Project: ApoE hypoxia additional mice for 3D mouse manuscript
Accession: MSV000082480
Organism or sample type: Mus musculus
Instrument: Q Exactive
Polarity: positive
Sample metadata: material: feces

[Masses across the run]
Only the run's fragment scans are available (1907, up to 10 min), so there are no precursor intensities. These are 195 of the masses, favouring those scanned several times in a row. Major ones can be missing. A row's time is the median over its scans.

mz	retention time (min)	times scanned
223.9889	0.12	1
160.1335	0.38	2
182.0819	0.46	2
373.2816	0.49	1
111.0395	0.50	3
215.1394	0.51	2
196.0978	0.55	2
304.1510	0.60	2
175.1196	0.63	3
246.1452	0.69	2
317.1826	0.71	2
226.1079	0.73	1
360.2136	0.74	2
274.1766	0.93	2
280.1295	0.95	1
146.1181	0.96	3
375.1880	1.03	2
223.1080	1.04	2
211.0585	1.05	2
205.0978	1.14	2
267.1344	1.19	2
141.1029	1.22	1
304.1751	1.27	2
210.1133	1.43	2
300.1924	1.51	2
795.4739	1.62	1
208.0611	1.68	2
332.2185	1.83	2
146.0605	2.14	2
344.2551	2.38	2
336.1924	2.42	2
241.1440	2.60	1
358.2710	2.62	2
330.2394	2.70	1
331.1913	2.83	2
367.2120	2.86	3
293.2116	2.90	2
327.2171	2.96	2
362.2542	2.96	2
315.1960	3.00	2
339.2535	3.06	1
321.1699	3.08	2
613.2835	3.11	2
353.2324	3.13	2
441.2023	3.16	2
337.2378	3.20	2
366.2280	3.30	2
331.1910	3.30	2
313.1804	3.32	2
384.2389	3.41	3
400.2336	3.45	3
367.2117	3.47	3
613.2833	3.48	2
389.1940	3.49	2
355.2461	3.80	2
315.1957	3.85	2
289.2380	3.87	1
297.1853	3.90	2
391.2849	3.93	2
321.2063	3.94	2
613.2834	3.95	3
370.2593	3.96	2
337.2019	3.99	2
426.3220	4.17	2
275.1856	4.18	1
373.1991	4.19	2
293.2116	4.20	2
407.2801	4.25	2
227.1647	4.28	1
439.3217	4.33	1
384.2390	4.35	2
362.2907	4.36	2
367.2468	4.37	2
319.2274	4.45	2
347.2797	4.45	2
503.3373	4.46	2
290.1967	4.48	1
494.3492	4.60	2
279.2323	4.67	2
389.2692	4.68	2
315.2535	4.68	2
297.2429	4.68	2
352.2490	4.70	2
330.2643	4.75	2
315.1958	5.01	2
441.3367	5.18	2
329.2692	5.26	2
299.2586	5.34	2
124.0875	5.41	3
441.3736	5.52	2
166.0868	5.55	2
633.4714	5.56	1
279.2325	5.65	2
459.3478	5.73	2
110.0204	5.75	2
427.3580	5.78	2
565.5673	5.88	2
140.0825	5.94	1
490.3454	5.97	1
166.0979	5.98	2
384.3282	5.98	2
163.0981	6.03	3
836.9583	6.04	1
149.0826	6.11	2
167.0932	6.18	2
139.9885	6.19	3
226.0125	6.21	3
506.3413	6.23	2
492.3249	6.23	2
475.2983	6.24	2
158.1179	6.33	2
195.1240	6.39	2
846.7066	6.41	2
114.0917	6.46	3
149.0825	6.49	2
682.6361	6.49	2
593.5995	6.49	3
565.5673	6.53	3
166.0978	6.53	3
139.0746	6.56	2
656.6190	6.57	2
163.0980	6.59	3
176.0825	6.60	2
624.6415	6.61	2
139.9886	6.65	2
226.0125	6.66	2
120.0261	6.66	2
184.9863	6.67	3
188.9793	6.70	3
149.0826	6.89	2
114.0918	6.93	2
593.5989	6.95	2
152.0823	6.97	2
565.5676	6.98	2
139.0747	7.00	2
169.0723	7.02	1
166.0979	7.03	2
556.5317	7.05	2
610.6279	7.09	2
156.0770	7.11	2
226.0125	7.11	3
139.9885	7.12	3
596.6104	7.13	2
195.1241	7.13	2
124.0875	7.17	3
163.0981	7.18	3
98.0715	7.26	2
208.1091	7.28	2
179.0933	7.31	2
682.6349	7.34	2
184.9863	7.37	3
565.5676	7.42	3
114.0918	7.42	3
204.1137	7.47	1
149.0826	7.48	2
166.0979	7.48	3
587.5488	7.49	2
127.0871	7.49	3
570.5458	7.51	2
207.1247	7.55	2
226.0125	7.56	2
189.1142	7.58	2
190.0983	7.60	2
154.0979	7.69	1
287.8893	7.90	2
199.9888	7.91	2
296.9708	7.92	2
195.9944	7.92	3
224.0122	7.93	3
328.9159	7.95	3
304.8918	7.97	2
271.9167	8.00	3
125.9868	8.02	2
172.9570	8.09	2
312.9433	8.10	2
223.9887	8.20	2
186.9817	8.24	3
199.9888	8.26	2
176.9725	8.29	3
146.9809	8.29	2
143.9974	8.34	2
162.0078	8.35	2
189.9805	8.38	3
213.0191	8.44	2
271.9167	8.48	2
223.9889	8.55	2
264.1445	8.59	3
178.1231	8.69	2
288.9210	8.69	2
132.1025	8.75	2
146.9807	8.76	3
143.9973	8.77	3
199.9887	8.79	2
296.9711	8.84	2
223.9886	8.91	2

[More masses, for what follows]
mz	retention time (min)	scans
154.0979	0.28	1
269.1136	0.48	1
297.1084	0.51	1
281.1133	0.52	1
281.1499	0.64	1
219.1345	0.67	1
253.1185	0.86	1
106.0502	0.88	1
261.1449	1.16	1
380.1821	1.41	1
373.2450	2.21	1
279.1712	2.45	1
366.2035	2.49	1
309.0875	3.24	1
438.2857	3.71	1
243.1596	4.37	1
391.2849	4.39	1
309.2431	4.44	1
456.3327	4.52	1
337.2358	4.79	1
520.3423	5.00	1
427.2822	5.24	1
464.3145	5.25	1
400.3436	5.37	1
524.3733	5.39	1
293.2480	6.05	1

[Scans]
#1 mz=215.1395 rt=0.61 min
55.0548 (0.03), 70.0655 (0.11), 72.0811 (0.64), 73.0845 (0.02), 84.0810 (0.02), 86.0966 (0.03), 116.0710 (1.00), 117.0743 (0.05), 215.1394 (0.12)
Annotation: [M+H]+, C10H18N2O3, CC(C)C(N)C(=O)N1CCCC1C(=O)O, Valylproline [level 2]. Compound class: Organic acids and derivatives > Carboxylic acids and derivatives.
Fragment ions:
  m/z 215.1394 C10H19N2O3+ precursor
  m/z 116.0710 C5H10NO2+ (piece *N1CCCC1C(=O)O)
  m/z 86.0966 C5H12N+
  m/z 84.0810 C5H10N+
  m/z 72.0811 C4H10N+ valine immonium
  m/z 70.0655 C4H8N+ pyrrolinium (proline/pyrrolidine immonium)
  m/z 55.0548 C4H7+

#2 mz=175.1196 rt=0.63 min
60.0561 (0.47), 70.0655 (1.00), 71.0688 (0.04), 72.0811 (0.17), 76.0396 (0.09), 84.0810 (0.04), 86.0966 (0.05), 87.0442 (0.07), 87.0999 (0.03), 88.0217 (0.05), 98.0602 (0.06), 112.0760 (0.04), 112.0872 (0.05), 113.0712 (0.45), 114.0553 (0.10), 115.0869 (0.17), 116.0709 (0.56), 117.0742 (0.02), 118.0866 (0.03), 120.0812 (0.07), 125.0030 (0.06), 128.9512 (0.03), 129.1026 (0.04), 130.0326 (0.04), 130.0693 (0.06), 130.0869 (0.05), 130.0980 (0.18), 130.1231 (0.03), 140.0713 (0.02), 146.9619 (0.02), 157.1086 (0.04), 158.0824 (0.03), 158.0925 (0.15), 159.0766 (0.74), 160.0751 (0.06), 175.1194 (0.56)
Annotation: [M+H]+ of C6H14N4O2, probably Arginine, NC(N)=NCCCC(N)C(=O)O. (p = 0.79). Class: Carboxylic acids and derivatives.
Fragment ions:
  m/z 175.1194 C6H15N4O2+ precursor
  m/z 158.0925 C6H12N3O2+
  m/z 130.0980 C5H12N3O+
  m/z 116.0709 C5H10NO2+ (piece *CCCC(N)C(=O)O)
  m/z 115.0869 C5H11N2O+
  m/z 114.0553 C5H8NO2+
  m/z 113.0712 C5H9N2O+
  m/z 112.0872 C5H10N3+
  m/z 98.0602 C5H8NO+
  m/z 87.0442 C4H7O2+
  m/z 86.0966 C5H12N+
  m/z 84.0810 C5H10N+
  m/z 76.0396 C2H6NO2+
  m/z 72.0811 C4H10N+
  m/z 70.0655 C4H8N+
Ranked candidates for C6H14N4O2 [M+H]+:
  Arginine, NC(N)=NCCCC(N)C(=O)O 79%
  other 21%

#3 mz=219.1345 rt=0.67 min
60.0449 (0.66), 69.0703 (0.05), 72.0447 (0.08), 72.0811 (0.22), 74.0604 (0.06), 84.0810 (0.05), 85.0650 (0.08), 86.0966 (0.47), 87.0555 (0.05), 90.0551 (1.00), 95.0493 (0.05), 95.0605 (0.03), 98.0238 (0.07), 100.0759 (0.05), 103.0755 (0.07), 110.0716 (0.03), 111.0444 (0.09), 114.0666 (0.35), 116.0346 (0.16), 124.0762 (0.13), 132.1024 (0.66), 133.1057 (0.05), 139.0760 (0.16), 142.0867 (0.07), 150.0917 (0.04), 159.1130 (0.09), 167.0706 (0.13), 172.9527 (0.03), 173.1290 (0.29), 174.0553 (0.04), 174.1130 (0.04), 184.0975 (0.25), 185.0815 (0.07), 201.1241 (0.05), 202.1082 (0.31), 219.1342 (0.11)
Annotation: [M+H]+ of C9H18N2O4; a weak lead is Serylleucine, CC(C)CC(NC(=O)C(N)CO)C(=O)O or something close to it. (p = 0.63). Class: Carboxylic acids and derivatives.
Fragment ions:
  m/z 219.1342 C9H19N2O4+ precursor
  m/z 202.1082 C9H16NO4+
  m/z 201.1241 C9H17N2O3+
  m/z 184.0975 C9H14NO3+
  m/z 174.1130 C8H16NO3+
  m/z 173.1290 C8H17N2O2+
  m/z 159.1130 C7H15N2O2+
  m/z 142.0867 C7H12NO2+
  m/z 139.0760 C8H11O2+
  m/z 132.1024 C6H14NO2+
  m/z 124.0762 C7H10NO+
  m/z 116.0346 C4H6NO3+
  m/z 111.0444 C6H7O2+
  m/z 103.0755 C5H11O2+
  m/z 100.0759 C5H10NO+
  m/z 98.0238 C4H4NO2+
  m/z 95.0493 C6H7O+
  m/z 90.0551 C3H8NO2+
  m/z 87.0555 C3H7N2O+
  m/z 86.0966 C5H12N+
  m/z 85.0650 C5H9O+
  m/z 84.0810 C5H10N+
  m/z 74.0604 C3H8NO+
  m/z 72.0811 C4H10N+
  m/z 72.0447 C3H6NO+
  m/z 69.0703 C5H9+
  m/z 60.0449 C2H6NO+
Ranked candidates for C9H18N2O4 [M+H]+:
  Serylleucine, CC(C)CC(NC(=O)C(N)CO)C(=O)O 19%
  Ser-Ile, CCC(C)C(NC(=O)C(N)CO)C(=O)O 19%
  other 62%

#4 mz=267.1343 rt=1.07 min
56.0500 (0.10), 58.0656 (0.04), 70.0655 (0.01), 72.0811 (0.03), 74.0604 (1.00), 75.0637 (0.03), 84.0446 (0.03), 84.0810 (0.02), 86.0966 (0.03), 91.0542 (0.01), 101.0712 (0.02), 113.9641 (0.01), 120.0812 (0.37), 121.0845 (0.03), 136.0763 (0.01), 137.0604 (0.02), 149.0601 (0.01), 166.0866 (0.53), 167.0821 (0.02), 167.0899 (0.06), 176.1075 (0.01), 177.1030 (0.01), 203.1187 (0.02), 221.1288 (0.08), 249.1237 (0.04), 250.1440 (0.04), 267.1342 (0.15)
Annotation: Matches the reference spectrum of H-Thr-Phe-OH. Formula C13H18N2O4, ion [M+H]+, structure CC(O)C(N)C(=O)NC(Cc1ccccc1)C(=O)O. Compound class: Organic acids and derivatives / Carboxylic acids and derivatives.
Fragment ions:
  m/z 267.1342 C13H19N2O4+ precursor
  m/z 249.1237 C13H17N2O3+
  m/z 221.1288 C12H17N2O2+
  m/z 203.1187 C12H15N2O+
  m/z 177.1030 C10H13N2O+
  m/z 176.1075 C11H14NO+
  m/z 166.0866 C9H12NO2+ (piece *NC(Cc1ccccc1)C(=O)O)
  m/z 149.0601 C9H9O2+ (piece *C(Cc1ccccc1)C(=O)O)
  m/z 137.0604 C8H9O2+
  m/z 136.0763 C8H10NO+
  m/z 120.0812 C8H10N+ phenylalanine immonium
  m/z 101.0712 C4H9N2O+
  m/z 91.0542 C7H7+ benzyl/tropylium
  m/z 86.0966 C5H12N+
  m/z 84.0810 C5H10N+
  m/z 84.0446 C4H6NO+
  m/z 74.0604 C3H8NO+
  m/z 72.0811 C4H10N+
  m/z 70.0655 C4H8N+
  m/z 58.0656 C3H8N+
  m/z 56.0500 C3H6N+

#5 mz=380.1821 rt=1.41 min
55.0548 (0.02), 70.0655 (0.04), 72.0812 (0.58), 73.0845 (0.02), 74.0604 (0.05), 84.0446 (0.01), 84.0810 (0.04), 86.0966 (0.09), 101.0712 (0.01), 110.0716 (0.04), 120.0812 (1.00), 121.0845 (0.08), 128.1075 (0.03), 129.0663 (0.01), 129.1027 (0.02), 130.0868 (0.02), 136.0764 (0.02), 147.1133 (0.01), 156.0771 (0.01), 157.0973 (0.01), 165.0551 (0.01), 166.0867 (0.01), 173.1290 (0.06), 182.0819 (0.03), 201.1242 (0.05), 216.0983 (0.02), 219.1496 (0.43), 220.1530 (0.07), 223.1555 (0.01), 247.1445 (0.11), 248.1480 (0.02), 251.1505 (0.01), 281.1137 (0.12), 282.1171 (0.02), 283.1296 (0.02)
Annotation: [M+H]+ of C18H25N3O6; a weak lead is Val-Phe-Asp, CC(C)C(N)C(=O)NC(Cc1ccccc1)C(=O)NC(CC(=O)O)C(=O)O or something close to it. (p = 0.62). Class: Polypeptides.
Fragment ions:
  m/z 281.1137 C13H17N2O5+
  m/z 247.1445 C14H19N2O2+
  m/z 219.1496 C13H19N2O+
  m/z 201.1242 C9H17N2O3+
  m/z 173.1290 C8H17N2O2+
  m/z 120.0812 C8H10N+
  m/z 86.0966 C5H12N+
  m/z 74.0604 C3H8NO+
  m/z 72.0812 C4H10N+
  m/z 70.0655 C4H8N+

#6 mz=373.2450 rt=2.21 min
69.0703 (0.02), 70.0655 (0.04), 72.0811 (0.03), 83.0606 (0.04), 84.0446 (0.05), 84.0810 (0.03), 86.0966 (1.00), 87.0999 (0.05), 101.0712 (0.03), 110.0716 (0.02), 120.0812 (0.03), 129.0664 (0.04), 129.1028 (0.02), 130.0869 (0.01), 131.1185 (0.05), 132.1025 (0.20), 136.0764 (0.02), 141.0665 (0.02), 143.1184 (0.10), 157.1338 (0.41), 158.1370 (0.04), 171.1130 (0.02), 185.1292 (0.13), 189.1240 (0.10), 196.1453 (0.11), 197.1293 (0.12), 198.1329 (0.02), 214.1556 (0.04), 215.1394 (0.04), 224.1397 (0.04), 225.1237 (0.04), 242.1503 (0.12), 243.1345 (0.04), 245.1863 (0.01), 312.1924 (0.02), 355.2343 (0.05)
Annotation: [M+H]+ of C17H32N4O5; a weak lead is Gln-Leu-Ile, CCC(C)C(NC(=O)C(CC(C)C)NC(=O)C(N)CCC(N)=O)C(=O)O or something close to it. (p = 0.51). Class: Carboxylic acids and derivatives.
Fragment ions:
  m/z 355.2343 C17H31N4O4+
  m/z 242.1503 C11H20N3O3+
  m/z 215.1394 C10H19N2O3+
  m/z 214.1556 C10H20N3O2+
  m/z 197.1293 C10H17N2O2+
  m/z 196.1453 C10H18N3O+
  m/z 189.1240 C8H17N2O3+
  m/z 185.1292 C9H17N2O2+
  m/z 157.1338 C8H17N2O+
  m/z 143.1184 C7H15N2O+
  m/z 132.1025 C6H14NO2+
  m/z 131.1185 C6H15N2O+
  m/z 86.0966 C5H12N+
  m/z 84.0446 C4H6NO+
  m/z 70.0655 C4H8N+

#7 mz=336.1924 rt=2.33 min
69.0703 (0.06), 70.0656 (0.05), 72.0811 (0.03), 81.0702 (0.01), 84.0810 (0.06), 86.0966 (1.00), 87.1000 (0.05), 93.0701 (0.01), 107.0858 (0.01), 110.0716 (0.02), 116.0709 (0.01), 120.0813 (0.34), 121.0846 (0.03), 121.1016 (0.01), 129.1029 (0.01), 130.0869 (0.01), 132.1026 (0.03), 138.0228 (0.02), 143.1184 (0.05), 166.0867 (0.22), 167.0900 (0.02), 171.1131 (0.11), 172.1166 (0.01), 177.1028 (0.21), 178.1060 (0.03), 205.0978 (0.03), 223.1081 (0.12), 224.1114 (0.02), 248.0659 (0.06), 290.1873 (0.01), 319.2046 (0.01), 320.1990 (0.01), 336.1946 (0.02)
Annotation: [M+H]+ of C17H25N3O4; a weak lead is Ile-Gly-Phe, CCC(C)C(N)C(=O)NCC(=O)NC(Cc1ccccc1)C(=O)O or something close to it. (p = 0.60). Class: Polypeptides.
Fragment ions:
  m/z 336.1946 C17H26N3O4+ precursor
  m/z 223.1081 C11H15N2O3+
  m/z 177.1028 C10H13N2O+
  m/z 171.1131 C8H15N2O2+
  m/z 166.0867 C9H12NO2+
  m/z 143.1184 C7H15N2O+
  m/z 120.0813 C8H10N+
  m/z 86.0966 C5H12N+
  m/z 84.0810 C5H10N+
  m/z 70.0656 C4H8N+
  m/z 69.0703 C5H9+

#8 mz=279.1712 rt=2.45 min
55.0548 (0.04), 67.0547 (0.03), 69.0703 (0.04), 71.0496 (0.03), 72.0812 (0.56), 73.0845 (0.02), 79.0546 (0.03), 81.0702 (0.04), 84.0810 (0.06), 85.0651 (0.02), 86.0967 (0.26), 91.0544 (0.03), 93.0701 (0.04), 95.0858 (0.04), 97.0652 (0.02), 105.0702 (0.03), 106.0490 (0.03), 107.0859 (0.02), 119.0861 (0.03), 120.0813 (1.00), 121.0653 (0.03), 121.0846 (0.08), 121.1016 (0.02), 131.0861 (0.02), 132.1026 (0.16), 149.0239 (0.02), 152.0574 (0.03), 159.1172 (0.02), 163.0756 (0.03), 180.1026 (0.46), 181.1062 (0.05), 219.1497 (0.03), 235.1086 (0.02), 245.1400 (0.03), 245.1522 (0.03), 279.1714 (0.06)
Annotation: [M+H]+ of C15H22N2O3; a weak lead is COC(=O)C(Cc1ccccc1)NC(=O)C(N)C(C)C or something close to it. (p = 0.56). Class: Carboxylic acids and derivatives.
Fragment ions:
  m/z 279.1714 C15H23N2O3+ precursor
  m/z 180.1026 C10H14NO2+
  m/z 132.1026 C6H14NO2+
  m/z 120.0813 C8H10N+
  m/z 95.0858 C7H11+
  m/z 86.0967 C5H12N+
  m/z 84.0810 C5H10N+
  m/z 72.0812 C4H10N+
  m/z 69.0703 C5H9+
  m/z 55.0548 C4H7+

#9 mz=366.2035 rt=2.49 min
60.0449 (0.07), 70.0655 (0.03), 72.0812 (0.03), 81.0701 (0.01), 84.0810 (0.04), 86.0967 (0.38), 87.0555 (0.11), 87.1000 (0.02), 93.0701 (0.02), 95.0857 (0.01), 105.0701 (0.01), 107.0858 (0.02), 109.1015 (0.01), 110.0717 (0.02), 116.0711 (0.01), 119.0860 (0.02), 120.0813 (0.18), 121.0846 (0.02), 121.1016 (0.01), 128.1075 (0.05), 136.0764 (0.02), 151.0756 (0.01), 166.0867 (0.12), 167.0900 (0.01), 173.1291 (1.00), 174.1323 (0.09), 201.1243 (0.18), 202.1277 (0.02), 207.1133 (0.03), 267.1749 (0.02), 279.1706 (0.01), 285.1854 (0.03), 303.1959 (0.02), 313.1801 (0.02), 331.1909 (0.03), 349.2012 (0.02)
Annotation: [M+H]+ of C18H27N3O5; a weak lead is Ser-Leu-Phe, CC(C)CC(NC(=O)C(N)CO)C(=O)NC(Cc1ccccc1)C(=O)O or something close to it. (p = 0.53). Class: Polypeptides.
Fragment ions:
  m/z 201.1243 C9H17N2O3+
  m/z 173.1291 C8H17N2O2+
  m/z 166.0867 C9H12NO2+
  m/z 128.1075 C7H14NO+
  m/z 120.0813 C8H10N+
  m/z 87.0555 C3H7N2O+
  m/z 86.0967 C5H12N+
  m/z 60.0449 C2H6NO+
Ranked candidates for C18H27N3O5 [M+H]+:
  Ser-Leu-Phe, CC(C)CC(NC(=O)C(N)CO)C(=O)NC(Cc1ccccc1)C(=O)O 26%
  Ser-Ile-Phe, CCC(C)C(NC(=O)C(N)CO)C(=O)NC(Cc1ccccc1)C(=O)O 7%
  other 67%

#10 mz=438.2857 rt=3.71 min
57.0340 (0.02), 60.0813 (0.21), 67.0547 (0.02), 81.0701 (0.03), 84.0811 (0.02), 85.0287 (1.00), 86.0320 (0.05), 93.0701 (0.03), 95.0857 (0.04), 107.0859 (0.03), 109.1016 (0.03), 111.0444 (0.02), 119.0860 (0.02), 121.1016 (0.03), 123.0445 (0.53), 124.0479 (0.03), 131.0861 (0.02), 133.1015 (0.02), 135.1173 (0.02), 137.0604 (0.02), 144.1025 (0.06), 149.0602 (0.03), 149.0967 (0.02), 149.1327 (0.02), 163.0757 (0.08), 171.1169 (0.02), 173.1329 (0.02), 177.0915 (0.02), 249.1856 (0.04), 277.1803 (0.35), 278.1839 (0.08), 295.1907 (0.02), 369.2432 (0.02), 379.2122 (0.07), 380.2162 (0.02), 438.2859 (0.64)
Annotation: acylcarnitine; CAR 17:4;O2; C24H39NO6; [M+H]+.
Fragment ions:
  m/z 438.2859 C24H40NO6+ precursor
  m/z 379.2122 C21H31O6+
  m/z 277.1803 C17H25O3+
  m/z 249.1856 C16H25O2+
  m/z 163.0757 C10H11O2+
  m/z 144.1025 C7H14NO2+
  m/z 123.0445 C7H7O2+
  m/z 95.0857 C7H11+
  m/z 85.0287 C4H5O2+
  m/z 60.0813 C3H10N+

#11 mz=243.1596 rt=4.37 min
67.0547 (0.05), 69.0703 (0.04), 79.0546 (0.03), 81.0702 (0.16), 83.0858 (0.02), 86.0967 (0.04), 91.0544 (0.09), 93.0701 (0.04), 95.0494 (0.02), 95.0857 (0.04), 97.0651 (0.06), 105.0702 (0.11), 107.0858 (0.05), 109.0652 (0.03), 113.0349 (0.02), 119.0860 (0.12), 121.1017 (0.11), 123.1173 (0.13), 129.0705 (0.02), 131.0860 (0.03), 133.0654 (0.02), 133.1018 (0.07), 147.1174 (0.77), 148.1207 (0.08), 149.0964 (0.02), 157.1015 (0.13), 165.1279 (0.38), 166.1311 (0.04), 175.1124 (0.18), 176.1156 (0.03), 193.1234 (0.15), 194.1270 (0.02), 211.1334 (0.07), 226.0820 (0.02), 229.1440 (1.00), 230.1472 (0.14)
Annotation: Tentatively the lipid FA 12:2;O2 methyl ester (C13H22O4, [M+H]+). (p = 0.54).
Fragment ions:
  m/z 229.1440 C12H21O4+
  m/z 211.1334 C12H19O3+
  m/z 193.1234 C12H17O2+
  m/z 175.1124 C12H15O+
  m/z 165.1279 C11H17O+
  m/z 157.1015 C12H13+
  m/z 147.1174 C11H15+
  m/z 133.1018 C10H13+
  m/z 123.1173 C9H15+
  m/z 119.0860 C9H11+
  m/z 107.0858 C8H11+
  m/z 105.0702 C8H9+
  m/z 97.0651 C6H9O+
  m/z 91.0544 C7H7+
  m/z 81.0702 C6H9+
  m/z 67.0547 C5H7+

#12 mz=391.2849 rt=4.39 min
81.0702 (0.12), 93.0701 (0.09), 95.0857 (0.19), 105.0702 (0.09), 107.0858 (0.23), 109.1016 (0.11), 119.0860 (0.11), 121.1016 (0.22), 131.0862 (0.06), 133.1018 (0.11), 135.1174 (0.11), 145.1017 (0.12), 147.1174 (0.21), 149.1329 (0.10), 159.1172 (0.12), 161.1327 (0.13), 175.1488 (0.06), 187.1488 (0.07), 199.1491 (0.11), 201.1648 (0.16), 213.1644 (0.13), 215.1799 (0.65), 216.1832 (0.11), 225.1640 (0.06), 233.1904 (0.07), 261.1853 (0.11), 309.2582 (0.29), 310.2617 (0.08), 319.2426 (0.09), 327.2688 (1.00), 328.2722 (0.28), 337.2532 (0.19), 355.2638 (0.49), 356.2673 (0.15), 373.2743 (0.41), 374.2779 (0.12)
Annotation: C24H38O4, seen as [M+H]+. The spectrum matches 12-Ketolithocholic acid, CC(CCC(=O)O)C1CCC2C3CCC4CC(O)CCC4(C)C3CC(=O)C12C (MSI level 2). Belongs to Lipids and lipid-like molecules / Steroids and steroid derivatives.
Fragment ions:
  m/z 373.2743 C24H37O3+
  m/z 355.2638 C24H35O2+
  m/z 337.2532 C24H33O+
  m/z 327.2688 C23H35O+
  m/z 319.2426 C24H31+
  m/z 309.2582 C23H33+
  m/z 261.1853 C17H25O2+
  m/z 215.1799 C16H23+
  m/z 213.1644 C16H21+
  m/z 201.1648 C15H21+
  m/z 199.1491 C15H19+
  m/z 187.1488 C14H19+
  m/z 175.1488 C13H19+
  m/z 161.1327 C12H17+
  m/z 159.1172 C12H15+
  m/z 149.1329 C11H17+
  m/z 147.1174 C11H15+
  m/z 145.1017 C11H13+
  m/z 135.1174 C10H15+
  m/z 133.1018 C10H13+
  m/z 131.0862 C10H11+
  m/z 119.0860 C9H11+
  m/z 109.1016 C8H13+
  m/z 107.0858 C8H11+
  m/z 105.0702 C8H9+
  m/z 95.0857 C7H11+

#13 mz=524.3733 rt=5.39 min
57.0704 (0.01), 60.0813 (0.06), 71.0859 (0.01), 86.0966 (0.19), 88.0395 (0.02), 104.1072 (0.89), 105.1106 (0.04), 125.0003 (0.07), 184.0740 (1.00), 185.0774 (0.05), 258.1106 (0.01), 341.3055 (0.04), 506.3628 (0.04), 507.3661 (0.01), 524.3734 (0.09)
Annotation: Lipid: LPC 18:0 (C26H54NO7P, [M+H]+).
Fragment ions:
  m/z 524.3734 C26H55NO7P+ precursor
  m/z 184.0740 C5H15NO4P+
  m/z 125.0003 C2H6O4P+
  m/z 104.1072 C5H14NO+
  m/z 86.0966 C5H12N+
  m/z 60.0813 C3H10N+

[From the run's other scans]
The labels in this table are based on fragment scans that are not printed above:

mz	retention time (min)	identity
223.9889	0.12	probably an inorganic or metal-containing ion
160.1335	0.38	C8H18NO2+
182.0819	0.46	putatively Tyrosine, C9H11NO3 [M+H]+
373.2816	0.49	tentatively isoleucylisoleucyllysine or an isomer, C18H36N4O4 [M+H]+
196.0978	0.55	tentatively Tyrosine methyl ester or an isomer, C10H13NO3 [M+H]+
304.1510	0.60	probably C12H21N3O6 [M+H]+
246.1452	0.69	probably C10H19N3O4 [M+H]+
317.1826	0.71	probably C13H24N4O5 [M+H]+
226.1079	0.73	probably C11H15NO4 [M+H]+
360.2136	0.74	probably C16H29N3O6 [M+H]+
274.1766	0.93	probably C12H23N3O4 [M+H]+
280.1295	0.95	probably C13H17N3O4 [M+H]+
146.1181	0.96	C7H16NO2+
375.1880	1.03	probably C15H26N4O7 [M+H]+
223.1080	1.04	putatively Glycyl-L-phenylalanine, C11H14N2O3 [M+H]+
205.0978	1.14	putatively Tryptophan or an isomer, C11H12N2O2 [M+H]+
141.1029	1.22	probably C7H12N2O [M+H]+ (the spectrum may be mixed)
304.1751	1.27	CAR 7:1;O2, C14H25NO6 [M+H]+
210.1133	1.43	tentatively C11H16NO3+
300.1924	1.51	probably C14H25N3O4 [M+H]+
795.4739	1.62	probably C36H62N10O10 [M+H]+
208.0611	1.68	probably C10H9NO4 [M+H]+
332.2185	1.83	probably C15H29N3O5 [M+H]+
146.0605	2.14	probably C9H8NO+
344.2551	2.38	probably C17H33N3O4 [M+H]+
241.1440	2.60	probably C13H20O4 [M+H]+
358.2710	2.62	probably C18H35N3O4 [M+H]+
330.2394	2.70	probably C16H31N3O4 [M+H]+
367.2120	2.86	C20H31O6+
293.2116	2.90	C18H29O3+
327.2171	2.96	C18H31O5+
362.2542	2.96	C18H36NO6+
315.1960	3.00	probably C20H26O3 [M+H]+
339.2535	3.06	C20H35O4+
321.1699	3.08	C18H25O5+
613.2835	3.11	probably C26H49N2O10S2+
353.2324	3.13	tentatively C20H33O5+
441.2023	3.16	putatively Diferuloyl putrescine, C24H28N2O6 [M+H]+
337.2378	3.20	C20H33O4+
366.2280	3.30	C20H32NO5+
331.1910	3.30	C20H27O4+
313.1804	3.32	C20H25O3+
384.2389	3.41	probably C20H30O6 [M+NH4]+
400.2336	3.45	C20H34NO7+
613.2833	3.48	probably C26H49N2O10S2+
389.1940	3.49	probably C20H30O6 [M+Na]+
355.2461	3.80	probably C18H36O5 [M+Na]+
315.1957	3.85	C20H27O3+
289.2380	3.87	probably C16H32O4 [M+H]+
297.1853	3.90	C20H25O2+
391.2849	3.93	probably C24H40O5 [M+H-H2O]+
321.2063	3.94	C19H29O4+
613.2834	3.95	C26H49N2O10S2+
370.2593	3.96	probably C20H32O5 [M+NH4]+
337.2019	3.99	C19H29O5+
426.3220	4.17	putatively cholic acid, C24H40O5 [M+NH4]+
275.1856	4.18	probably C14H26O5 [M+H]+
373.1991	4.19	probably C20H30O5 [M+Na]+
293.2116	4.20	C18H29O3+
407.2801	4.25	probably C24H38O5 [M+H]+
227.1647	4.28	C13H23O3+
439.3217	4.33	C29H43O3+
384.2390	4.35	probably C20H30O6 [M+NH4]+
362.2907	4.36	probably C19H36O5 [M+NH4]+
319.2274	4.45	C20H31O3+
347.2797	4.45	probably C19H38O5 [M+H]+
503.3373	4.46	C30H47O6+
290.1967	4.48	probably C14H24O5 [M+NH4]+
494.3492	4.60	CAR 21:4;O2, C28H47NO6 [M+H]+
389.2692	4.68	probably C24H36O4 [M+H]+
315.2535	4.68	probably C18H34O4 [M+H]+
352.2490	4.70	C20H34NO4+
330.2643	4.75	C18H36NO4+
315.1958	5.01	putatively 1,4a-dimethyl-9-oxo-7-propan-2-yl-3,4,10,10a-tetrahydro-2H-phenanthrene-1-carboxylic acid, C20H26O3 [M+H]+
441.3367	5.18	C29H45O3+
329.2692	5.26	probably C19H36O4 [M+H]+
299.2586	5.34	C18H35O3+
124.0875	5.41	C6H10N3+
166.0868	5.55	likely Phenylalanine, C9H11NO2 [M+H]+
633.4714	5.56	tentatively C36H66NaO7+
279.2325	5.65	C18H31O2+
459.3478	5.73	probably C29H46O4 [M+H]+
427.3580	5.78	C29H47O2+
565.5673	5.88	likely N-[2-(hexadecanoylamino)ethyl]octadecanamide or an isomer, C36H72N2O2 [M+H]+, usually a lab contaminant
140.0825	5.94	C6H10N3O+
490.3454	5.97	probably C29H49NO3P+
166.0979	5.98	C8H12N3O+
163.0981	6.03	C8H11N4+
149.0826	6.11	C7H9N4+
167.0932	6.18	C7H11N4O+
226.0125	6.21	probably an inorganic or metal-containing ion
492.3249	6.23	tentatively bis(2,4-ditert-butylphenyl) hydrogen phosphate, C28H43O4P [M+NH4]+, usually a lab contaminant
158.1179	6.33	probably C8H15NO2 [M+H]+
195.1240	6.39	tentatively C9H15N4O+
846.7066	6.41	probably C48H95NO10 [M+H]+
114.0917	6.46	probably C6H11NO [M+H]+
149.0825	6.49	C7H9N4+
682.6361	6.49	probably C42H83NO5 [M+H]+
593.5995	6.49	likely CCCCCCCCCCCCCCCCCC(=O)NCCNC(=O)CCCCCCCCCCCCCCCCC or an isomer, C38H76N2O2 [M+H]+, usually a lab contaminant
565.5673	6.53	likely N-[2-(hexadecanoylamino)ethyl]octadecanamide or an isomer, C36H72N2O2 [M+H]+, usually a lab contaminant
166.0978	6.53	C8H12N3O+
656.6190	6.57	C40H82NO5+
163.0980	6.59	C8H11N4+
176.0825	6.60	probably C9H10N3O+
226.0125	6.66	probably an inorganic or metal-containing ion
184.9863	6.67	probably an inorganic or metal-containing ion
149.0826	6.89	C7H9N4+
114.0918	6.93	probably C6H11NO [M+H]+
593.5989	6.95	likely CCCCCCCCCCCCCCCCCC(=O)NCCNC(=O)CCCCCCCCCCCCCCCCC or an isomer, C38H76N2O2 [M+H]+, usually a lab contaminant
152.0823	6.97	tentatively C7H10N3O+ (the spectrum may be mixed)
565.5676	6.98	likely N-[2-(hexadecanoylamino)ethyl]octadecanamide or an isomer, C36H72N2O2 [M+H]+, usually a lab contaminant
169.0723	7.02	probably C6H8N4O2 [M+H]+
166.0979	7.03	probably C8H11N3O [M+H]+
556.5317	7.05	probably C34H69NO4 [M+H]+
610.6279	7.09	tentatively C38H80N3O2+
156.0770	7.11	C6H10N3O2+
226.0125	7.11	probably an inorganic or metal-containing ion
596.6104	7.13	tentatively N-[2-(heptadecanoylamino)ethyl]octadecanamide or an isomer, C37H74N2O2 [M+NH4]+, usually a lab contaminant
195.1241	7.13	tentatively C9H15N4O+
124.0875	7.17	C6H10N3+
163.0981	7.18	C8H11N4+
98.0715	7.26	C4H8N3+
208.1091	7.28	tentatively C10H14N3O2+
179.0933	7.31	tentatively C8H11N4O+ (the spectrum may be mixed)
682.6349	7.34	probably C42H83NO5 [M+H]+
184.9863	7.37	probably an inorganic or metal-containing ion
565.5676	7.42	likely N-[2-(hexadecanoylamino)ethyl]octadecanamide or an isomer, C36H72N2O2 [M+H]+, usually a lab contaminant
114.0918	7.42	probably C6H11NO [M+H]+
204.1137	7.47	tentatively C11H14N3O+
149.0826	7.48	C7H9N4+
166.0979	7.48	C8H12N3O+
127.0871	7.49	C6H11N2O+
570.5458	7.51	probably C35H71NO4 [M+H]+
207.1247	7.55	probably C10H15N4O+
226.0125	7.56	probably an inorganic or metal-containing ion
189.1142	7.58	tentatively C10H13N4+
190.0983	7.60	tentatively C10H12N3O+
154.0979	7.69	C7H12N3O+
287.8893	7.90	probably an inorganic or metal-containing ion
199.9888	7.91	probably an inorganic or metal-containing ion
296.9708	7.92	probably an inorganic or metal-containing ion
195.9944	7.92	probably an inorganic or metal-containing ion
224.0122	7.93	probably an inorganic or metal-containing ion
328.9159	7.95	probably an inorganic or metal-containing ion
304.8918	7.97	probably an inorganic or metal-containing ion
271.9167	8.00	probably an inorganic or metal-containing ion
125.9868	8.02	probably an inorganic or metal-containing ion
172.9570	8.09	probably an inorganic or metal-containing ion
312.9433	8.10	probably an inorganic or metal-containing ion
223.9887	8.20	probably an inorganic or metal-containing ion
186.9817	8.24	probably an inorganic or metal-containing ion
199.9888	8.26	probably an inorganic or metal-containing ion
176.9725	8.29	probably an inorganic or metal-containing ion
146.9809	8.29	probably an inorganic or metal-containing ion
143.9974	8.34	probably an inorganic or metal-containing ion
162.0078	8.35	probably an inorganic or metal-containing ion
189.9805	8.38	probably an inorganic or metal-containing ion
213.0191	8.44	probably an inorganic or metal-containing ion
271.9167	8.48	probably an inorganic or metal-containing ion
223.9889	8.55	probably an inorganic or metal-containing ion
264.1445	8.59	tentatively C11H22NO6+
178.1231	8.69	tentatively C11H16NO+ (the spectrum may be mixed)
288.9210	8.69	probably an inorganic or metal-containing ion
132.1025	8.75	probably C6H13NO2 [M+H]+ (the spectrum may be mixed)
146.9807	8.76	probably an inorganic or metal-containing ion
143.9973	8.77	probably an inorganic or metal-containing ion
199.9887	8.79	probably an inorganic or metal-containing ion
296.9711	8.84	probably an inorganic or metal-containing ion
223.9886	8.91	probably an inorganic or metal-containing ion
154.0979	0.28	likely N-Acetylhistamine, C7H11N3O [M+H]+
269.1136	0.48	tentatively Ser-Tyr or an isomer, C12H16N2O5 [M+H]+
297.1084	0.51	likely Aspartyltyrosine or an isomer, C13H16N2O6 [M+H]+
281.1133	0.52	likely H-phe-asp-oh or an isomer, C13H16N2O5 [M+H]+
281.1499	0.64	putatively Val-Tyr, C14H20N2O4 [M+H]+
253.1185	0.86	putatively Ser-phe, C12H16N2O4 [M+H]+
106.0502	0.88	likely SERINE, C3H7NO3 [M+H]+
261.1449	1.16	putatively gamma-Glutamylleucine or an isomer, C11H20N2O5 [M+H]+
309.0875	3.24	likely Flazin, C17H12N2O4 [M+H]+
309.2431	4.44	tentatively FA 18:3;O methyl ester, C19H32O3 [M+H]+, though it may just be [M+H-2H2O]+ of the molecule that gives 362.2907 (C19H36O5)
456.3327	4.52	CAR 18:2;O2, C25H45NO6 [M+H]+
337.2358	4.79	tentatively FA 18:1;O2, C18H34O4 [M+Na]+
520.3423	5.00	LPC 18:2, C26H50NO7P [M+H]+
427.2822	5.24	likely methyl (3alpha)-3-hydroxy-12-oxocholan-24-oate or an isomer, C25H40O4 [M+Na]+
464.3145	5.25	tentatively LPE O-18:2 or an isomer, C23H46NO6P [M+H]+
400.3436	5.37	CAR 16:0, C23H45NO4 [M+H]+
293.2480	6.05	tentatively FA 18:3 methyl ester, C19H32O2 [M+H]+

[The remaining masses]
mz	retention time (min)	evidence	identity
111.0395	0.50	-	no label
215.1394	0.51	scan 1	putatively Valylproline, C10H18N2O3 [M+H]+
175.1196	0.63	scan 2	likely Arginine, C6H14N4O2 [M+H]+
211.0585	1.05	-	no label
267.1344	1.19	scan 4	putatively H-Thr-Phe-OH, C13H18N2O4 [M+H]+
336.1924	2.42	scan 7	tentatively Ile-Gly-Phe or an isomer, C17H25N3O4 [M+H]+
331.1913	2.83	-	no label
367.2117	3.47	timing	probably [M+H]+ of the molecule that gives 384.2389 (C20H30O6)
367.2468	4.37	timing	probably [M+Na]+ of the molecule that gives 362.2907 (C19H36O5)
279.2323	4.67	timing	probably [M+H-2H2O]+ of the molecule that gives 315.2535 (C18H34O4)
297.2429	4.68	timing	probably [M+H-H2O]+ of the molecule that gives 315.2535 (C18H34O4)
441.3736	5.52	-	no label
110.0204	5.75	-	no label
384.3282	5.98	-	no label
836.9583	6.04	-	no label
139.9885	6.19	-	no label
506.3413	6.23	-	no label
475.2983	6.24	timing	probably [M+H]+ of the molecule that gives 492.3249 (C28H43O4P), usually a lab contaminant
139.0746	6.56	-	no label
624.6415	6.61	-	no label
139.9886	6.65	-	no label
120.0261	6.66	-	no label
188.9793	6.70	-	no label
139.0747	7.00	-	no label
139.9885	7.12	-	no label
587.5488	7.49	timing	probably [M+Na]+ of the molecule that gives 565.5676 (likely N-[2-(hexadecanoylamino)ethyl]octadecanamide or an isomer), usually a lab contaminant
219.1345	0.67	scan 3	tentatively Serylleucine or an isomer, C9H18N2O4 [M+H]+
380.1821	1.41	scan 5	tentatively Val-Phe-Asp or an isomer, C18H25N3O6 [M+H]+
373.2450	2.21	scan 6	tentatively Gln-Leu-Ile or an isomer, C17H32N4O5 [M+H]+
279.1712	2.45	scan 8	tentatively COC(=O)C(Cc1ccccc1)NC(=O)C(N)C(C)C or an isomer, C15H22N2O3 [M+H]+
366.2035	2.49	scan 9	tentatively Ser-Leu-Phe or an isomer, C18H27N3O5 [M+H]+
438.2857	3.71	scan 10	CAR 17:4;O2, C24H39NO6 [M+H]+
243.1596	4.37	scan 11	tentatively FA 12:2;O2 methyl ester, C13H22O4 [M+H]+
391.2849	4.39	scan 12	putatively 12-Ketolithocholic acid, C24H38O4 [M+H]+
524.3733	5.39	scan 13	LPC 18:0, C26H54NO7P [M+H]+

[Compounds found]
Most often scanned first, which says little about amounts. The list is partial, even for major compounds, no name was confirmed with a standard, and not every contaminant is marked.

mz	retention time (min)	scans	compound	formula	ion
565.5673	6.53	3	likely N-[2-(hexadecanoylamino)ethyl]octadecanamide or an isomer, usually a lab contaminant	C36H72N2O2	[M+H]+
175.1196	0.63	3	likely Arginine	C6H14N4O2	[M+H]+
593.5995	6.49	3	likely CCCCCCCCCCCCCCCCCC(=O)NCCNC(=O)CCCCCCCCCCCCCCCCC or an isomer, usually a lab contaminant	C38H76N2O2	[M+H]+
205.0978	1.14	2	putatively Tryptophan or an isomer	C11H12N2O2	[M+H]+
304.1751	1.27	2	CAR 7:1;O2	C14H25NO6	[M+H]+
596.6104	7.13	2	tentatively N-[2-(heptadecanoylamino)ethyl]octadecanamide or an isomer, usually a lab contaminant	C37H74N2O2	[M+NH4]+
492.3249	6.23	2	tentatively bis(2,4-ditert-butylphenyl) hydrogen phosphate, usually a lab contaminant	C28H43O4P	[M+NH4]+
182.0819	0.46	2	putatively Tyrosine	C9H11NO3	[M+H]+
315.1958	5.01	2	putatively 1,4a-dimethyl-9-oxo-7-propan-2-yl-3,4,10,10a-tetrahydro-2H-phenanthrene-1-carboxylic acid	C20H26O3	[M+H]+
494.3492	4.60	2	CAR 21:4;O2	C28H47NO6	[M+H]+
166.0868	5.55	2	likely Phenylalanine	C9H11NO2	[M+H]+
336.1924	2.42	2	tentatively Ile-Gly-Phe or an isomer	C17H25N3O4	[M+H]+
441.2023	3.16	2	putatively Diferuloyl putrescine	C24H28N2O6	[M+H]+
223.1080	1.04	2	putatively Glycyl-L-phenylalanine	C11H14N2O3	[M+H]+
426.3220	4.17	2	putatively cholic acid	C24H40O5	[M+NH4]+
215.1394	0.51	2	putatively Valylproline	C10H18N2O3	[M+H]+
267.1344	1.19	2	putatively H-Thr-Phe-OH	C13H18N2O4	[M+H]+
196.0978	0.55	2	tentatively Tyrosine methyl ester or an isomer	C10H13NO3	[M+H]+
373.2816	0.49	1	tentatively isoleucylisoleucyllysine or an isomer	C18H36N4O4	[M+H]+
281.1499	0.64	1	putatively Val-Tyr	C14H20N2O4	[M+H]+
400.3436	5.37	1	CAR 16:0	C23H45NO4	[M+H]+
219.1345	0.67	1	tentatively Serylleucine or an isomer	C9H18N2O4	[M+H]+
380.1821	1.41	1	tentatively Val-Phe-Asp or an isomer	C18H25N3O6	[M+H]+
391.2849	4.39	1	putatively 12-Ketolithocholic acid	C24H38O4	[M+H]+
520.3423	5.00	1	LPC 18:2	C26H50NO7P	[M+H]+
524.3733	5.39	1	LPC 18:0	C26H54NO7P	[M+H]+
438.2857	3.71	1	CAR 17:4;O2	C24H39NO6	[M+H]+
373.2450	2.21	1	tentatively Gln-Leu-Ile or an isomer	C17H32N4O5	[M+H]+
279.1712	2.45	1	tentatively COC(=O)C(Cc1ccccc1)NC(=O)C(N)C(C)C or an isomer	C15H22N2O3	[M+H]+
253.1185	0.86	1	putatively Ser-phe	C12H16N2O4	[M+H]+
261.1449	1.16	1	putatively gamma-Glutamylleucine or an isomer	C11H20N2O5	[M+H]+
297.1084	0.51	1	likely Aspartyltyrosine or an isomer	C13H16N2O6	[M+H]+
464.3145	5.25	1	tentatively LPE O-18:2 or an isomer	C23H46NO6P	[M+H]+
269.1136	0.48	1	tentatively Ser-Tyr or an isomer	C12H16N2O5	[M+H]+
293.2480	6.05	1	tentatively FA 18:3 methyl ester	C19H32O2	[M+H]+
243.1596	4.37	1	tentatively FA 12:2;O2 methyl ester	C13H22O4	[M+H]+
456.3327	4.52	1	CAR 18:2;O2	C25H45NO6	[M+H]+
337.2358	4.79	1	tentatively FA 18:1;O2	C18H34O4	[M+Na]+
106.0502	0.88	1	likely SERINE	C3H7NO3	[M+H]+
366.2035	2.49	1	tentatively Ser-Leu-Phe or an isomer	C18H27N3O5	[M+H]+
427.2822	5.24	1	likely methyl (3alpha)-3-hydroxy-12-oxocholan-24-oate or an isomer	C25H40O4	[M+Na]+
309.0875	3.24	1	likely Flazin	C17H12N2O4	[M+H]+
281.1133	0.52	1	likely H-phe-asp-oh or an isomer	C13H16N2O5	[M+H]+
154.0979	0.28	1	likely N-Acetylhistamine	C7H11N3O	[M+H]+